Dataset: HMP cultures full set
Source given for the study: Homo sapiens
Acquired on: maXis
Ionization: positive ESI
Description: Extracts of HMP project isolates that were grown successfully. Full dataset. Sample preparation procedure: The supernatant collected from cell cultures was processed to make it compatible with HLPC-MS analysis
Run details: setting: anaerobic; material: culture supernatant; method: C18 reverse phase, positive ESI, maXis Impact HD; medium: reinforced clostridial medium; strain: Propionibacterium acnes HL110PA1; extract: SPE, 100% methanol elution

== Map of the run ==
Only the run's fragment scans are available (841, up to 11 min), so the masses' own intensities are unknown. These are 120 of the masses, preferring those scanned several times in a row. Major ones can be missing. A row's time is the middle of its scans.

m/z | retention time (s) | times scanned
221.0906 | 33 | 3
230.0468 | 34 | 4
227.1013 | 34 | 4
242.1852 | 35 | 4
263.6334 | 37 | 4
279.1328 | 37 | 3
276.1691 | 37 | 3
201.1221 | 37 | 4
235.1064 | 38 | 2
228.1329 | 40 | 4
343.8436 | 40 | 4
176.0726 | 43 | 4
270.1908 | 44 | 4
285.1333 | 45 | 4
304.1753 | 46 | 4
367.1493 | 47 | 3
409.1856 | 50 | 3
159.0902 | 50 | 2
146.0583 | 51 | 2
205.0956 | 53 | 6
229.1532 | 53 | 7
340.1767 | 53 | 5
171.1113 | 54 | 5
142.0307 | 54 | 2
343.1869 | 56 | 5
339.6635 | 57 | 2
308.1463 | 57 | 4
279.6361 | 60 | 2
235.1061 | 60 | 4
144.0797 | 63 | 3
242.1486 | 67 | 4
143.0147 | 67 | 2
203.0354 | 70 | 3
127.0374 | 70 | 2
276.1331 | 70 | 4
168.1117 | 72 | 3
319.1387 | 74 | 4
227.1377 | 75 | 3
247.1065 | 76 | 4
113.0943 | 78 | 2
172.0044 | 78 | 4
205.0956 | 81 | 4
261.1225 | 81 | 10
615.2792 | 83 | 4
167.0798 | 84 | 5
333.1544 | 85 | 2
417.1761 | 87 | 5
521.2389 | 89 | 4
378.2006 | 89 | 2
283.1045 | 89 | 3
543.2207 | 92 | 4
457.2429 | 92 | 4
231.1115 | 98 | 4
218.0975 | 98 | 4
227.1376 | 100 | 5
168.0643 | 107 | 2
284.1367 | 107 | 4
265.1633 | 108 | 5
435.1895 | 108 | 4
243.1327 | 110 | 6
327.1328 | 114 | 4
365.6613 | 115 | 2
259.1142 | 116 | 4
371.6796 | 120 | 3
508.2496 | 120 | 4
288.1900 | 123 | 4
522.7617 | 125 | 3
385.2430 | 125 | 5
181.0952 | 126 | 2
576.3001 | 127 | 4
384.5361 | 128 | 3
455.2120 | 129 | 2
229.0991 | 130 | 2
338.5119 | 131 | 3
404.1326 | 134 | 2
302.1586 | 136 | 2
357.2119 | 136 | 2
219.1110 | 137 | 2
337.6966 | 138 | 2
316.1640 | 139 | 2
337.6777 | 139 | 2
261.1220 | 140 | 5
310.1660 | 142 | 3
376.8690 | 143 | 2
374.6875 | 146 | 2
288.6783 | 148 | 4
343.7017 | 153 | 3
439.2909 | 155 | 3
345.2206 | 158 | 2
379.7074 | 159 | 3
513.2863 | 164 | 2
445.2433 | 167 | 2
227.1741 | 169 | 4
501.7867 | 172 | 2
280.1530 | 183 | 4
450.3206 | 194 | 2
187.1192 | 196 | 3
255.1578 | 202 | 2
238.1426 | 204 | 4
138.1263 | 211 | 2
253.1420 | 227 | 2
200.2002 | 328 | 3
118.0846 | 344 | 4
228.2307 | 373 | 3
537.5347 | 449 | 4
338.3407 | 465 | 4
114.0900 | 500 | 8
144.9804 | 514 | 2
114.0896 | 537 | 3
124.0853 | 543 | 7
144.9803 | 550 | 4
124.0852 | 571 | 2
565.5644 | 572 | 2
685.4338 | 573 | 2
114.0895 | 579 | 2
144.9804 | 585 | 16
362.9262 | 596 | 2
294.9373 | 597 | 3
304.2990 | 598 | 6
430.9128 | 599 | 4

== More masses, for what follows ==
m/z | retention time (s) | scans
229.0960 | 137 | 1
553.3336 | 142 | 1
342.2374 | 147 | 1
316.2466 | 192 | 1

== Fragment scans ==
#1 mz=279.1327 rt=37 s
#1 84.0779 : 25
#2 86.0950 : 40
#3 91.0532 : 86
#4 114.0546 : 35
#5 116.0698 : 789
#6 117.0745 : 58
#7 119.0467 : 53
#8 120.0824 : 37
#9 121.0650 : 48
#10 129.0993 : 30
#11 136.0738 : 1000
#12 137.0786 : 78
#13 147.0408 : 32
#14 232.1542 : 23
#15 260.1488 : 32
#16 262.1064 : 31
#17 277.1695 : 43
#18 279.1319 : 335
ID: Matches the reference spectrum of tyrosyl-proline. Formula C14H18N2O4, ion [M+H]+, structure NC(Cc1ccc(O)cc1)C(=O)N1CCCC1C(=O)O. Class: Organic acids and derivatives > Carboxylic acids and derivatives.
Peaks: 279.1319 precursor; 262.1064 C14H16NO4+ (NH3 lost); 147.0408 C4H7N2O4+ (C10H12 lost); 121.0650 C8H9O+ (C6H10N2O3 lost); 116.0698 C5H10NO2+ (C9H9NO2 lost); 114.0546 C5H8NO2+ (C9H11NO2 lost); 91.0532 C7H7+ benzyl/tropylium; 86.0950 C5H12N+ (C9H7NO4 lost)

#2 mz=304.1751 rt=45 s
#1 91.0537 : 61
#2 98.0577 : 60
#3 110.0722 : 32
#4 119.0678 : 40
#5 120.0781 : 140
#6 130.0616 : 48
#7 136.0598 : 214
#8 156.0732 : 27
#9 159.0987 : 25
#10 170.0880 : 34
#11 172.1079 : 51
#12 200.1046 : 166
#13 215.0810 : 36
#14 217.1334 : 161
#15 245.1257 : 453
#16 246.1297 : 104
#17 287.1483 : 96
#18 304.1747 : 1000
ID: [M+H]+ of C15H21N5O2; probably N=C(N)NCCCC1NC(=O)C(Cc2ccccc2)NC1=O or a near isomer. Likely class: Carboxylic acids and derivatives.
Peaks: 304.1747 precursor; 287.1483 C15H19N4O2+ (NH3 lost); 245.1257 C12H15N5O+•; 217.1334 C13H17N2O+ (C2H5N3O lost); 215.0810 C12H11N2O2+ (C3H11N3 lost); 200.1046 C11H12N4+•; 172.1079 C7H14N3O2+ (C8H8N2 lost); 130.0616 C4H8N3O2+ (C11H14N2 lost); 91.0537 C7H7+

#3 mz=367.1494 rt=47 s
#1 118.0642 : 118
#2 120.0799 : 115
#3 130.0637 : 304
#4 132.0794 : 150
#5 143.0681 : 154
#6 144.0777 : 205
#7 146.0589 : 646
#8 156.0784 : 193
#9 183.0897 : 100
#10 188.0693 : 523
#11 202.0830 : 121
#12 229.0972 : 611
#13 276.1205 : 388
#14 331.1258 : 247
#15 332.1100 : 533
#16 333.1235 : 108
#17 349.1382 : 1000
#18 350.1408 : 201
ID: [M+H]+ of C17H22N2O7; probably 1-beta-D-Glucopyranosyl-L-tryptophan, NC(Cc1cn(C2OC(CO)C(O)C(O)C2O)c2ccccc12)C(=O)O or a near isomer.
Peaks: 349.1382 C17H21N2O6+ (H2O lost); 332.1100 C17H18NO6+ (H2O + NH3 lost); 331.1258 C17H19N2O5+ (2 H2O lost); 276.1205 C15H18NO4+ (C2H5NO3 lost); 229.0972 C13H13N2O2+ (C4H10O5 lost); 188.0693 C11H10NO2+ (C6H13NO5 lost); 183.0897 C9H13NO3+•; 146.0589 C9H8NO+; 132.0794 C9H10N+; 130.0637 C9H8N+; 118.0642 C8H8N+

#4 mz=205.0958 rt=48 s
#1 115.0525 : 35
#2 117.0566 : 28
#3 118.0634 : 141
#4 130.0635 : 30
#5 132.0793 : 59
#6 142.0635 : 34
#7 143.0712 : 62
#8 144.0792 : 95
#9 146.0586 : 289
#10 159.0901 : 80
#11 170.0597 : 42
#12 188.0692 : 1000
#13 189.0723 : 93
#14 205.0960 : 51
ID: [M+H]+, C11H12N2O2, NC(Cc1c[nH]c2ccccc12)C(=O)O, Tryptophan [level 2] Could also be O=C(O)CNCc1c[nH]c2ccccc12. Compound class: Indoles and derivatives.
Peaks: 205.0960 precursor; 188.0692 C11H10NO2+ (NH3 lost); 170.0597 C11H8NO+ (H2O + NH3 lost); 159.0901 C10H11N2+ (CH2O2 lost); 146.0586 C9H8NO+ (C2H5NO lost); 144.0792 C10H10N+ (CH3NO2 lost); 142.0635 C10H8N+ (CH5NO2 lost); 132.0793 C9H10N+ (C2H3NO2 lost)

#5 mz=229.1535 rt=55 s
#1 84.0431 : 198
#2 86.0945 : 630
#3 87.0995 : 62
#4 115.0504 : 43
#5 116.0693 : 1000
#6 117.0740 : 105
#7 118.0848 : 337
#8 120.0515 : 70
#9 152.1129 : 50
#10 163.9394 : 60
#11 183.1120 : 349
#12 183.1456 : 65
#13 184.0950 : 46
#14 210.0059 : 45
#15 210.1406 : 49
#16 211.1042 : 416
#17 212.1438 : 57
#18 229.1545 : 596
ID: C11H21N2O3+; most likely C11H20N2O3 as [M+H]+. No structure assigned. Likely class: Carboxylic acids and derivatives.
Peaks: 229.1545 precursor; 184.0950 C9H14NO3+ (C2H7N lost); 183.1120 C9H15N2O2+ (C2H6O lost); 118.0848 C5H12NO2+ (C6H9NO lost); 116.0693 C5H10NO2+ (C6H11NO lost); 115.0504 C4H7N2O2+ (C7H14O lost); 84.0431 C4H6NO+ (C7H15NO2 lost)
Possible structures for C11H20N2O3 [M+H]+ (probability): H-Ile-Pro-OH, CCC(C)C(N)C(=O)N1CCCC1C(=O)O: 0.19; Leucylproline, CC(C)CC(N)C(=O)N1CCCC1C(=O)O: 0.10; something else: 0.71

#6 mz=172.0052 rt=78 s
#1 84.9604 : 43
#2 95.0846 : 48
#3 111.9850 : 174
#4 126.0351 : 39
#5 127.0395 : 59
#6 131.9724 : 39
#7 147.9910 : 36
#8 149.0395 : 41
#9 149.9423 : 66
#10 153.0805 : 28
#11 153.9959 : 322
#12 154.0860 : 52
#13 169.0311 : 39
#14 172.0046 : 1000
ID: C6H6NO3S+; most likely C6H5NO3S as [M+H]+. No structure assigned. A better scan would help confirm this.
Peaks: 172.0046 precursor; 153.9959 C6H4NO2S+ (H2O lost); 111.9850 C4H2NOS+ (C2H4O2 lost)
Possible structures for C6H5NO3S [M+H]+ (probability): 2-acetyl-1,3-thiazole-4-carboxylic acid, CC(=O)c1nc(C(=O)O)cs1: 0.33; something else: 0.67

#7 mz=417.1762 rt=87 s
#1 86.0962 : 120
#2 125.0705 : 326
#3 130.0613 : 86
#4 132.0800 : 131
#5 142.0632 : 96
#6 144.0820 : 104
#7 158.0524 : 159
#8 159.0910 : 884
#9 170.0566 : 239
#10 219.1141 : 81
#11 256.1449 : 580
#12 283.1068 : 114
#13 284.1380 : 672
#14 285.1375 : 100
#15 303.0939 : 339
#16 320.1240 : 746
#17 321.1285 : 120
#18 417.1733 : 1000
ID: [M+H]+ of C20H24N4O6; probably O=C(O)CC(NC(=O)C(Cc1c[nH]c2ccccc12)NC(=O)C1CCCN1)C(=O)O or a near isomer.
Peaks: 417.1733 precursor; 320.1240 C15H18N3O5+ (C5H7NO lost); 284.1380 C16H18N3O2+ (C4H7NO4 lost); 283.1068 C16H15N2O3+ (C4H10N2O3 lost); 159.0910 C10H11N2+; 132.0800 C9H10N+; 130.0613 C4H8N3O2+; 125.0705 C6H9N2O+; 86.0962 C5H12N+

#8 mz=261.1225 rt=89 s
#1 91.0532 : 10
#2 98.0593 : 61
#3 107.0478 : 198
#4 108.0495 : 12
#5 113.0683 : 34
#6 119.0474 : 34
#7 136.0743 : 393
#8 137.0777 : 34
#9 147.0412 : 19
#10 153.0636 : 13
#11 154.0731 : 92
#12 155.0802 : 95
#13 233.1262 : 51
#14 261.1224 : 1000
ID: Formula C14H16N2O3, ion [M+H]+. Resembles cyclo(tyrosyl-prolyl) (O=C1C(Cc2ccc(O)cc2)N=C(O)C2CCCN12) but not peak for peak; possibly an isomer. Belongs to Organic acids and derivatives / Carboxylic acids and derivatives.
Peaks: 261.1224 precursor; 233.1262 C13H17N2O2+ (CO lost); 155.0802 C7H11N2O2+ (C7H6O lost); 154.0731 C7H10N2O2+•; 136.0743 C8H10NO+ (C6H7NO2 lost); 107.0478 C7H7O+ (C7H10N2O2 lost); 98.0593 C5H8NO+ (C9H9NO2 lost); 91.0532 C7H7+ (C7H10N2O3 lost)

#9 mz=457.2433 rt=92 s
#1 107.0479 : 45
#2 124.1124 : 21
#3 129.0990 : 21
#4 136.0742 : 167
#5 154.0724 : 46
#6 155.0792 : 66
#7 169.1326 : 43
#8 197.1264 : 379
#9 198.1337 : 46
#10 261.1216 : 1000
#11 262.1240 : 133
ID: Tentatively Mabetailiamide, CC(C)C1NC(=O)C2CCCN2C(=O)C(Cc2ccc(O)cc2)NC(=O)C2CCCN2C1=O or a related isomer (C24H32N4O5, [M+H]+). Likely class: Carboxylic acids and derivatives.
Peaks: 261.1216 C14H17N2O3+ (C10H16N2O2 lost); 197.1264 C10H17N2O2+; 169.1326 C9H17N2O+; 107.0479 C7H7O+

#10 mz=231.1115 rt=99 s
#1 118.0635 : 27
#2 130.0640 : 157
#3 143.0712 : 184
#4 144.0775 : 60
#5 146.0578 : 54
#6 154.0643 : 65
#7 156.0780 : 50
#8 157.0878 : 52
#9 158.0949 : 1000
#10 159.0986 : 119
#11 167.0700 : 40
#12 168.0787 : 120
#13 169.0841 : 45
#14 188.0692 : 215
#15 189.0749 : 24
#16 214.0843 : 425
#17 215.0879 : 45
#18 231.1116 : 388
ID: Putatively Tetrahydroharman-3-carboxylic acid (C13H14N2O2, [M+H]+): CC1NC(C(=O)O)Cc2c1[nH]c1ccccc21. (Harmala alkaloids).
Peaks: 231.1116 precursor; 214.0843 C13H12NO2+ (NH3 lost); 188.0692 C11H10NO2+ (C2H5N lost); 158.0949 C11H12N+ (C2H3NO2 lost); 154.0643 C11H8N+ (C2H7NO2 lost); 130.0640 C9H8N+ indolylmethyl (quinolinium)

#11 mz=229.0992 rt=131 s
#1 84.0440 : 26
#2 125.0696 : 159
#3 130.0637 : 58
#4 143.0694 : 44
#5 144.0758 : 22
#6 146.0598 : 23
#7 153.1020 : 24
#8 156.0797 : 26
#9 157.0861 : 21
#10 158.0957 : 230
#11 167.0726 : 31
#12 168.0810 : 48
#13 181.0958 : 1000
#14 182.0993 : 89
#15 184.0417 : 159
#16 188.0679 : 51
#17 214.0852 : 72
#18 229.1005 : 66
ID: Tentatively cyclo(methionylpropyl), CSCCC1NC(=O)C2CCCN2C1=O or a related isomer (C10H16N2O2S, [M+H]+). Likely class: Carboxylic acids and derivatives.
Peaks: 229.1005 precursor; 184.0417 C8H10NO2S+ (C2H7N lost); 181.0958 C9H13N2O2+ (CH4S lost); 130.0637 C9H8N+; 125.0696 C6H9N2O+ (C4H8OS lost)

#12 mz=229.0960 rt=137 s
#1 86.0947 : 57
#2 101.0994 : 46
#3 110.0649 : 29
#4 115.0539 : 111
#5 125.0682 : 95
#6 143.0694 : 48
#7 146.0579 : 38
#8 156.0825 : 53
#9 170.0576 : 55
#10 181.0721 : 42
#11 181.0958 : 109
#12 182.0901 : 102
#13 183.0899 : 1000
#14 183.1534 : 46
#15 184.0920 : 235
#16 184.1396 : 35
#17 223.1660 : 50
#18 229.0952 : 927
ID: [M+H]+ of C13H12N2O2; best candidate, uncertain: CC1=NC(C(=O)O)Cc2c1[nH]c1ccccc21. A better scan would help confirm this.
Peaks: 229.0952 precursor; 183.0899 C12H11N2+ (CH2O2 lost); 115.0539 C9H7+ (C4H6N2O2 lost)
Possible structures for C13H12N2O2 [M+H]+ (probability): CC1=NC(C(=O)O)Cc2c1[nH]c1ccccc21: 0.67; something else: 0.33

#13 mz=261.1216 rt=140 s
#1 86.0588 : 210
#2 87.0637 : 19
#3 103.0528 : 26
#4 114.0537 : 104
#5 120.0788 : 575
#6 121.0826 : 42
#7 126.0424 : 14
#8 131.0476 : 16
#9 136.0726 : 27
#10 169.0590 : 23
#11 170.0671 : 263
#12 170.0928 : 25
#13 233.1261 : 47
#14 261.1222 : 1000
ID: Level 3: C14H16N2O3 | [M+H]+ | cyclo(Phe-4-Hyp) or isomer | O=C1NC(Cc2ccccc2)C(=O)N2CC(O)CC12. Compound class: Organic acids and derivatives > Carboxylic acids and derivatives.
Peaks: 261.1222 precursor; 233.1261 C13H17N2O2+ (CO lost); 170.0671 C7H10N2O3+•; 131.0476 C9H7O+ (C5H10N2O2 lost); 114.0537 C5H8NO2+ (C9H9NO lost); 103.0528 C8H7+ (C6H10N2O3 lost)

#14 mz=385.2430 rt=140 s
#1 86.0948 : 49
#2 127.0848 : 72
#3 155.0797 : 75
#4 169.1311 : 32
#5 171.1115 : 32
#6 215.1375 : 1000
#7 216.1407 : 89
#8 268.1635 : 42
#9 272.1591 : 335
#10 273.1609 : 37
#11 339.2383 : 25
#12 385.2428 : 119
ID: C18H33N4O5+; most likely C18H32N4O5 as [M+H]+. No structure assigned. Likely class: Polypeptides.
Peaks: 385.2428 precursor; 272.1591 C12H22N3O4+ (C6H11NO lost); 268.1635 C13H22N3O3+ (C5H11NO2 lost); 215.1375 C10H19N2O3+ (C8H14N2O2 lost)
Possible structures for C18H32N4O5 [M+H]+ (probability): CCC(C)C(N)C(=O)NCC(=O)N1CCCC1C(=O)NC(C(=O)O)C(C)C (in silico): 0.11; CC(C)CC(N)C(=O)NCC(=O)N1CCCC1C(=O)NC(C(=O)O)C(C)C (in silico): 0.11; something else: 0.78

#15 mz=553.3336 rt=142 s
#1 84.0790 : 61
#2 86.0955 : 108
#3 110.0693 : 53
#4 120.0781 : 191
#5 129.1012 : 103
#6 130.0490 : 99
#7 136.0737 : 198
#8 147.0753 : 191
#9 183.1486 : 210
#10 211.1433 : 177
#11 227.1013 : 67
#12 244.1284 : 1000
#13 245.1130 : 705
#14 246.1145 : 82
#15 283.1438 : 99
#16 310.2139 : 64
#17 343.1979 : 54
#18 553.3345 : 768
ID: Tentatively CC(C)CC(N)C(=O)N1CCCC1C(=O)NC(C(=O)N1CCCC1C(=O)NC(CCC(N)=O)C(=O)O)C(C)C or a related isomer (C26H44N6O7, [M+H]+).
Peaks: 553.3345 precursor; 343.1979 C15H27N4O5+; 283.1438 C17H19N2O2+; 244.1284 C10H18N3O4+; 227.1013 C10H15N2O4+; 211.1433 C11H19N2O2+; 183.1486 C10H19N2O+; 147.0753 C5H11N2O3+; 130.0490 C5H8NO3+; 129.1012 C6H13N2O+; 86.0955 C5H12N+

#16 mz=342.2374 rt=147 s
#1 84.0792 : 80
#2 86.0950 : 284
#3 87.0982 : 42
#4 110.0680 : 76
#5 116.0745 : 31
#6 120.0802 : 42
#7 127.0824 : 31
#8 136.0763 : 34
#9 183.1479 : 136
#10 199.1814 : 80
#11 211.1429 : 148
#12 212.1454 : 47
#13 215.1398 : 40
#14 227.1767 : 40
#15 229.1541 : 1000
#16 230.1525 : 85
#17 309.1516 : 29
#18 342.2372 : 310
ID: [M+H]+ of C17H31N3O4: diprotin A, CCC(C)C(N)C(=O)N1CCCC1C(=O)NC(C(=O)O)C(C)CC, or an isomer much like it. Likely class: Carboxylic acids and derivatives.
Peaks: 342.2372 precursor; 230.1525 C15H20NO+; 229.1541 C11H21N2O3+ (C6H11NO lost); 211.1429 C11H19N2O2+ (C6H13NO2 lost); 199.1814 C11H23N2O+ (C6H9NO3 lost); 183.1479 C10H19N2O+ (C7H13NO3 lost); 86.0950 C5H12N+
Possible structures for C17H31N3O4 [M+H]+ (probability): diprotin A, CCC(C)C(N)C(=O)N1CCCC1C(=O)NC(C(=O)O)C(C)CC: 0.31; Leu-Pro-Ile, CCC(C)C(NC(=O)C1CCCN1C(=O)C(N)CC(C)C)C(=O)O: 0.06; Ile-Pro-Leu, CCC(C)C(N)C(=O)N1CCCC1C(=O)NC(CC(C)C)C(=O)O: 0.04; Leu-Pro-Leu, CC(C)CC(N)C(=O)N1CCCC1C(=O)NC(CC(C)C)C(=O)O: 0.03; something else: 0.56

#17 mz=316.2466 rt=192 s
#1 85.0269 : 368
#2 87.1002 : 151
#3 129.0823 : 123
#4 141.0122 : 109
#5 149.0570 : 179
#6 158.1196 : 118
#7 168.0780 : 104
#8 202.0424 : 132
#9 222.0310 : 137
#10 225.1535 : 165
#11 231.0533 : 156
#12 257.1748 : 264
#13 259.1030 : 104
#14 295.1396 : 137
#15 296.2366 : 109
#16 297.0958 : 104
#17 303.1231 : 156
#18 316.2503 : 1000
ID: acylcarnitine; CAR 10:0; C17H33NO4; [M+H]+.
Peaks: 316.2503 precursor; 257.1748 C14H25O4+ (C3H9N lost); 168.0780 C9H12O3+•

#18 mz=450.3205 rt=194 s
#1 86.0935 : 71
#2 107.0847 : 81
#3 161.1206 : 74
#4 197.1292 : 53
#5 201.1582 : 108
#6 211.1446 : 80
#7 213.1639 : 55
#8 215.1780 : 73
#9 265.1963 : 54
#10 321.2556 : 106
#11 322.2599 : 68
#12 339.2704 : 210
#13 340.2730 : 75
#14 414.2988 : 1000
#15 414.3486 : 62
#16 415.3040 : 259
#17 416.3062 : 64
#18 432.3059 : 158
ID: C26H43NO5, [M+H]+: Glycoursodeoxycholic acid or an isomer (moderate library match). CC(CCC(=O)NCC(=O)O)C1CCC2C3C(O)CC4CC(O)CCC4(C)C3CCC12C. Class: Lipids and lipid-like molecules / Steroids and steroid derivatives.
Peaks: 414.2988 C26H40NO3+ (2 H2O lost); 322.2599 C16H36NO5+ (C10H8 lost); 321.2556 C24H33+; 215.1780 C16H23+; 213.1639 C16H21+

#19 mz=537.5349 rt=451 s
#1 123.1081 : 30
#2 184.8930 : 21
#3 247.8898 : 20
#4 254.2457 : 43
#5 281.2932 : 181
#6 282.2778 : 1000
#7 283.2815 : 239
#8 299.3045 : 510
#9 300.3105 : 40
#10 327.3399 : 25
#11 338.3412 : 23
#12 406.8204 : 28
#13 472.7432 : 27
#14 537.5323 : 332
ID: Tentatively N-[2-(hexadecanoylamino)ethyl]hexadecanamide, CCCCCCCCCCCCCCCC(=O)NCCNC(=O)CCCCCCCCCCCCCCC or a related isomer (C34H68N2O2, [M+H]+). Likely class: Fatty Acyls.
Peaks: 537.5323 precursor; 299.3045 C18H39N2O+; 282.2778 C18H36NO+; 281.2932 C18H37N2+; 254.2457 C16H32NO+

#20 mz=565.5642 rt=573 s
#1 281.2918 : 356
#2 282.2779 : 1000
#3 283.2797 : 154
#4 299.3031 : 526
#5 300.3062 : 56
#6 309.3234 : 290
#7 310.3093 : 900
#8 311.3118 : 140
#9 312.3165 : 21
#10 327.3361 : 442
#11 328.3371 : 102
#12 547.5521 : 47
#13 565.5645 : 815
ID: [M+H]+ of C36H72N2O2; probably N-[2-(hexadecanoylamino)ethyl]octadecanamide, CCCCCCCCCCCCCCCCCC(=O)NCCNC(=O)CCCCCCCCCCCCCCC or a near isomer. Likely class: Fatty Acyls.
Peaks: 565.5645 precursor; 547.5521 C36H71N2O+ (H2O lost); 327.3361 C20H43N2O+; 310.3093 C20H40NO+; 309.3234 C20H41N2+; 299.3031 C18H39N2O+; 282.2779 C18H36NO+

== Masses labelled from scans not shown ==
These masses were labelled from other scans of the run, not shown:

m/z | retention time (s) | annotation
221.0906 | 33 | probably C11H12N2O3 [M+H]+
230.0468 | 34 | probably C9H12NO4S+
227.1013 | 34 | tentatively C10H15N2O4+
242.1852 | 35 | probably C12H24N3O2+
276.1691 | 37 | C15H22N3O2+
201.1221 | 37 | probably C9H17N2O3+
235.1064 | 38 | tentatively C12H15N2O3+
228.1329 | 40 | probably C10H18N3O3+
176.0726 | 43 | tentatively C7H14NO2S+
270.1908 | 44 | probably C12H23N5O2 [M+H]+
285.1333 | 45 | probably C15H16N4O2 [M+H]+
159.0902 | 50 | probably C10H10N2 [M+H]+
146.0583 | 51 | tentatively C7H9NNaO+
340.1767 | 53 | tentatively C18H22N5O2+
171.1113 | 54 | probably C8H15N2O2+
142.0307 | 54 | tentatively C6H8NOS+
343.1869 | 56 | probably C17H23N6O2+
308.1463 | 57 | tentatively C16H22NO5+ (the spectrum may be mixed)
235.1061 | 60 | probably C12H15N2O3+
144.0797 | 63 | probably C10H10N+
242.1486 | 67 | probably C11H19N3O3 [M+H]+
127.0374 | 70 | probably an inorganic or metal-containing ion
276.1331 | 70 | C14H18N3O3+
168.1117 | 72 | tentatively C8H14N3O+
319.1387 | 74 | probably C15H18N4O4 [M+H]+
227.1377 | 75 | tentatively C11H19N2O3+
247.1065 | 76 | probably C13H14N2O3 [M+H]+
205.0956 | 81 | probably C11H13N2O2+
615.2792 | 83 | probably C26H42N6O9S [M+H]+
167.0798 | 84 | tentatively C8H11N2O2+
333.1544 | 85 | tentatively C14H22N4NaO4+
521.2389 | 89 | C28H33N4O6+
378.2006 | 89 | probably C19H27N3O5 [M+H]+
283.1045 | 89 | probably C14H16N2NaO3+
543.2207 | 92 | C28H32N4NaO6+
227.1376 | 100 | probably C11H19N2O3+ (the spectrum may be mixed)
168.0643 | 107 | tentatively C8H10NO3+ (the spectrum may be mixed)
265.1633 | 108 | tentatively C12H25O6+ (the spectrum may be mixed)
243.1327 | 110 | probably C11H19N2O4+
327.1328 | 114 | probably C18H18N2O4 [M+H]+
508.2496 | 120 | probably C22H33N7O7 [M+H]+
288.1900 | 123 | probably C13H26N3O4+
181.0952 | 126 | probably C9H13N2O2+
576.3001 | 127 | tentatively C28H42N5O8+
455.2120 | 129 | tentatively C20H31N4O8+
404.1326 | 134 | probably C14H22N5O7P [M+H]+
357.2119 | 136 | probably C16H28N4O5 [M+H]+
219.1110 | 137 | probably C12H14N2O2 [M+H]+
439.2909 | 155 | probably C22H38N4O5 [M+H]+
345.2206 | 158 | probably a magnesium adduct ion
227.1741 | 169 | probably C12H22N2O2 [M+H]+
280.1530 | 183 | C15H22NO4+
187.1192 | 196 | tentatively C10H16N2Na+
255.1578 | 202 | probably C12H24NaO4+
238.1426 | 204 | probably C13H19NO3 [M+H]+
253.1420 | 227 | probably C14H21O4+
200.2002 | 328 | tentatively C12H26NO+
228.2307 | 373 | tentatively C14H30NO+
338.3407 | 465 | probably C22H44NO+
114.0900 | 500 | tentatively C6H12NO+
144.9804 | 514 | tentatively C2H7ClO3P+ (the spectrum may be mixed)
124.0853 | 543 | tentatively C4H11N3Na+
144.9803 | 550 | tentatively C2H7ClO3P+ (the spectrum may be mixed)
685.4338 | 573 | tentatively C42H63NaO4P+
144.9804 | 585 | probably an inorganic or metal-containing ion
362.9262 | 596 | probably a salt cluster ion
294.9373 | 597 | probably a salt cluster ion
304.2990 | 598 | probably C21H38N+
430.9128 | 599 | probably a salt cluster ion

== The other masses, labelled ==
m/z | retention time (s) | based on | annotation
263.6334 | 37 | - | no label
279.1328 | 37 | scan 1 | putatively tyrosyl-proline, C14H18N2O4 [M+H]+
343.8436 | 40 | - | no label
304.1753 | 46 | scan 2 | likely N=C(N)NCCCC1NC(=O)C(Cc2ccccc2)NC1=O or an isomer, C15H21N5O2 [M+H]+
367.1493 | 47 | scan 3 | likely 1-beta-D-Glucopyranosyl-L-tryptophan or an isomer, C17H22N2O7 [M+H]+
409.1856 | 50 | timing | probably [2M+H]+ of the molecule that gives 205.0956 (putatively Tryptophan or an isomer)
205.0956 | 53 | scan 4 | putatively Tryptophan or an isomer, C11H12N2O2 [M+H]+
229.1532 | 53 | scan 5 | probably C11H20N2O3 [M+H]+
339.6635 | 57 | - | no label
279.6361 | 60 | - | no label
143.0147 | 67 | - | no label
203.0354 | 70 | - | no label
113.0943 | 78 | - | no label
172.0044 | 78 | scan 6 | probably C6H5NO3S [M+H]+
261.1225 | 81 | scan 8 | tentatively cyclo(tyrosyl-prolyl) or an isomer, C14H16N2O3 [M+H]+
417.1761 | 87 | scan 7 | likely O=C(O)CC(NC(=O)C(Cc1c[nH]c2ccccc12)NC(=O)C1CCCN1)C(=O)O or an isomer, C20H24N4O6 [M+H]+
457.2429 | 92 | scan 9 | tentatively Mabetailiamide or an isomer, C24H32N4O5 [M+H]+
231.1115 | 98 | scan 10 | putatively Tetrahydroharman-3-carboxylic acid, C13H14N2O2 [M+H]+
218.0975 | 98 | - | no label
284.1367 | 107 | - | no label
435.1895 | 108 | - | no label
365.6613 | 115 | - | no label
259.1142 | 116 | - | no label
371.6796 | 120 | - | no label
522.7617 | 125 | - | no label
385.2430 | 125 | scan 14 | probably C18H32N4O5 [M+H]+
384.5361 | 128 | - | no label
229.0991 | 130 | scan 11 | tentatively cyclo(methionylpropyl) or an isomer, C10H16N2O2S [M+H]+
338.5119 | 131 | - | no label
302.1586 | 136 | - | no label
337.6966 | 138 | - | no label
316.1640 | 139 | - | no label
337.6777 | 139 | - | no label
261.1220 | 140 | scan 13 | tentatively cyclo(Phe-4-Hyp) or an isomer, C14H16N2O3 [M+H]+
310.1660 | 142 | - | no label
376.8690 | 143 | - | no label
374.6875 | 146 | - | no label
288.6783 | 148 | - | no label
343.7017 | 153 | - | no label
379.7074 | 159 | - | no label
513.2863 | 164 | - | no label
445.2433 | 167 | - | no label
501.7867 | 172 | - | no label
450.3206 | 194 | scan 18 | tentatively Glycoursodeoxycholic acid or an isomer, C26H43NO5 [M+H]+
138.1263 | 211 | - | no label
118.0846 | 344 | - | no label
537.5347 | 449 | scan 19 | tentatively N-[2-(hexadecanoylamino)ethyl]hexadecanamide or an isomer, C34H68N2O2 [M+H]+, usually a lab contaminant
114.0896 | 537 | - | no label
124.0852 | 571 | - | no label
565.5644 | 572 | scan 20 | likely N-[2-(hexadecanoylamino)ethyl]octadecanamide or an isomer, C36H72N2O2 [M+H]+, usually a lab contaminant
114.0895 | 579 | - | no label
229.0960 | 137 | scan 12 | tentatively CC1=NC(C(=O)O)Cc2c1[nH]c1ccccc21, C13H12N2O2 [M+H]+
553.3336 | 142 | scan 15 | tentatively CC(C)CC(N)C(=O)N1CCCC1C(=O)NC(C(=O)N1CCCC1C(=O)NC(CCC(N)=O)C(=O)O)C(C)C or an isomer, C26H44N6O7 [M+H]+
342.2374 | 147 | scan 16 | diprotin A or an isomer, C17H31N3O4 [M+H]+
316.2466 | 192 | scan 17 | CAR 10:0, C17H33NO4 [M+H]+

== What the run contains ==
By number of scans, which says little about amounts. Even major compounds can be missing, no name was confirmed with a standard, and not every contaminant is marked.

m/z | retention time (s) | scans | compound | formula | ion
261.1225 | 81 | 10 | tentatively cyclo(tyrosyl-prolyl) or an isomer | C14H16N2O3 | [M+H]+
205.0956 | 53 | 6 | putatively Tryptophan or an isomer | C11H12N2O2 | [M+H]+
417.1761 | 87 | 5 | likely O=C(O)CC(NC(=O)C(Cc1c[nH]c2ccccc12)NC(=O)C1CCCN1)C(=O)O or an isomer | C20H24N4O6 | [M+H]+
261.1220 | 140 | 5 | tentatively cyclo(Phe-4-Hyp) or an isomer | C14H16N2O3 | [M+H]+
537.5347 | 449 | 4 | tentatively N-[2-(hexadecanoylamino)ethyl]hexadecanamide or an isomer, usually a lab contaminant | C34H68N2O2 | [M+H]+
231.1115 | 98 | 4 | putatively Tetrahydroharman-3-carboxylic acid | C13H14N2O2 | [M+H]+
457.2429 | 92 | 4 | tentatively Mabetailiamide or an isomer | C24H32N4O5 | [M+H]+
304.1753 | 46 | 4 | likely N=C(N)NCCCC1NC(=O)C(Cc2ccccc2)NC1=O or an isomer | C15H21N5O2 | [M+H]+
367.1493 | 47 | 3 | likely 1-beta-D-Glucopyranosyl-L-tryptophan or an isomer | C17H22N2O7 | [M+H]+
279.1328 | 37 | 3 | putatively tyrosyl-proline | C14H18N2O4 | [M+H]+
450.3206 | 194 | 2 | tentatively Glycoursodeoxycholic acid or an isomer | C26H43NO5 | [M+H]+
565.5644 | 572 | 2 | likely N-[2-(hexadecanoylamino)ethyl]octadecanamide or an isomer, usually a lab contaminant | C36H72N2O2 | [M+H]+
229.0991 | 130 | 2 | tentatively cyclo(methionylpropyl) or an isomer | C10H16N2O2S | [M+H]+
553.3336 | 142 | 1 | tentatively CC(C)CC(N)C(=O)N1CCCC1C(=O)NC(C(=O)N1CCCC1C(=O)NC(CCC(N)=O)C(=O)O)C(C)C or an isomer | C26H44N6O7 | [M+H]+
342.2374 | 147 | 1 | diprotin A or an isomer | C17H31N3O4 | [M+H]+
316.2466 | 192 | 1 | CAR 10:0 | C17H33NO4 | [M+H]+
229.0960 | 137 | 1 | tentatively CC1=NC(C(=O)O)Cc2c1[nH]c1ccccc21 | C13H12N2O2 | [M+H]+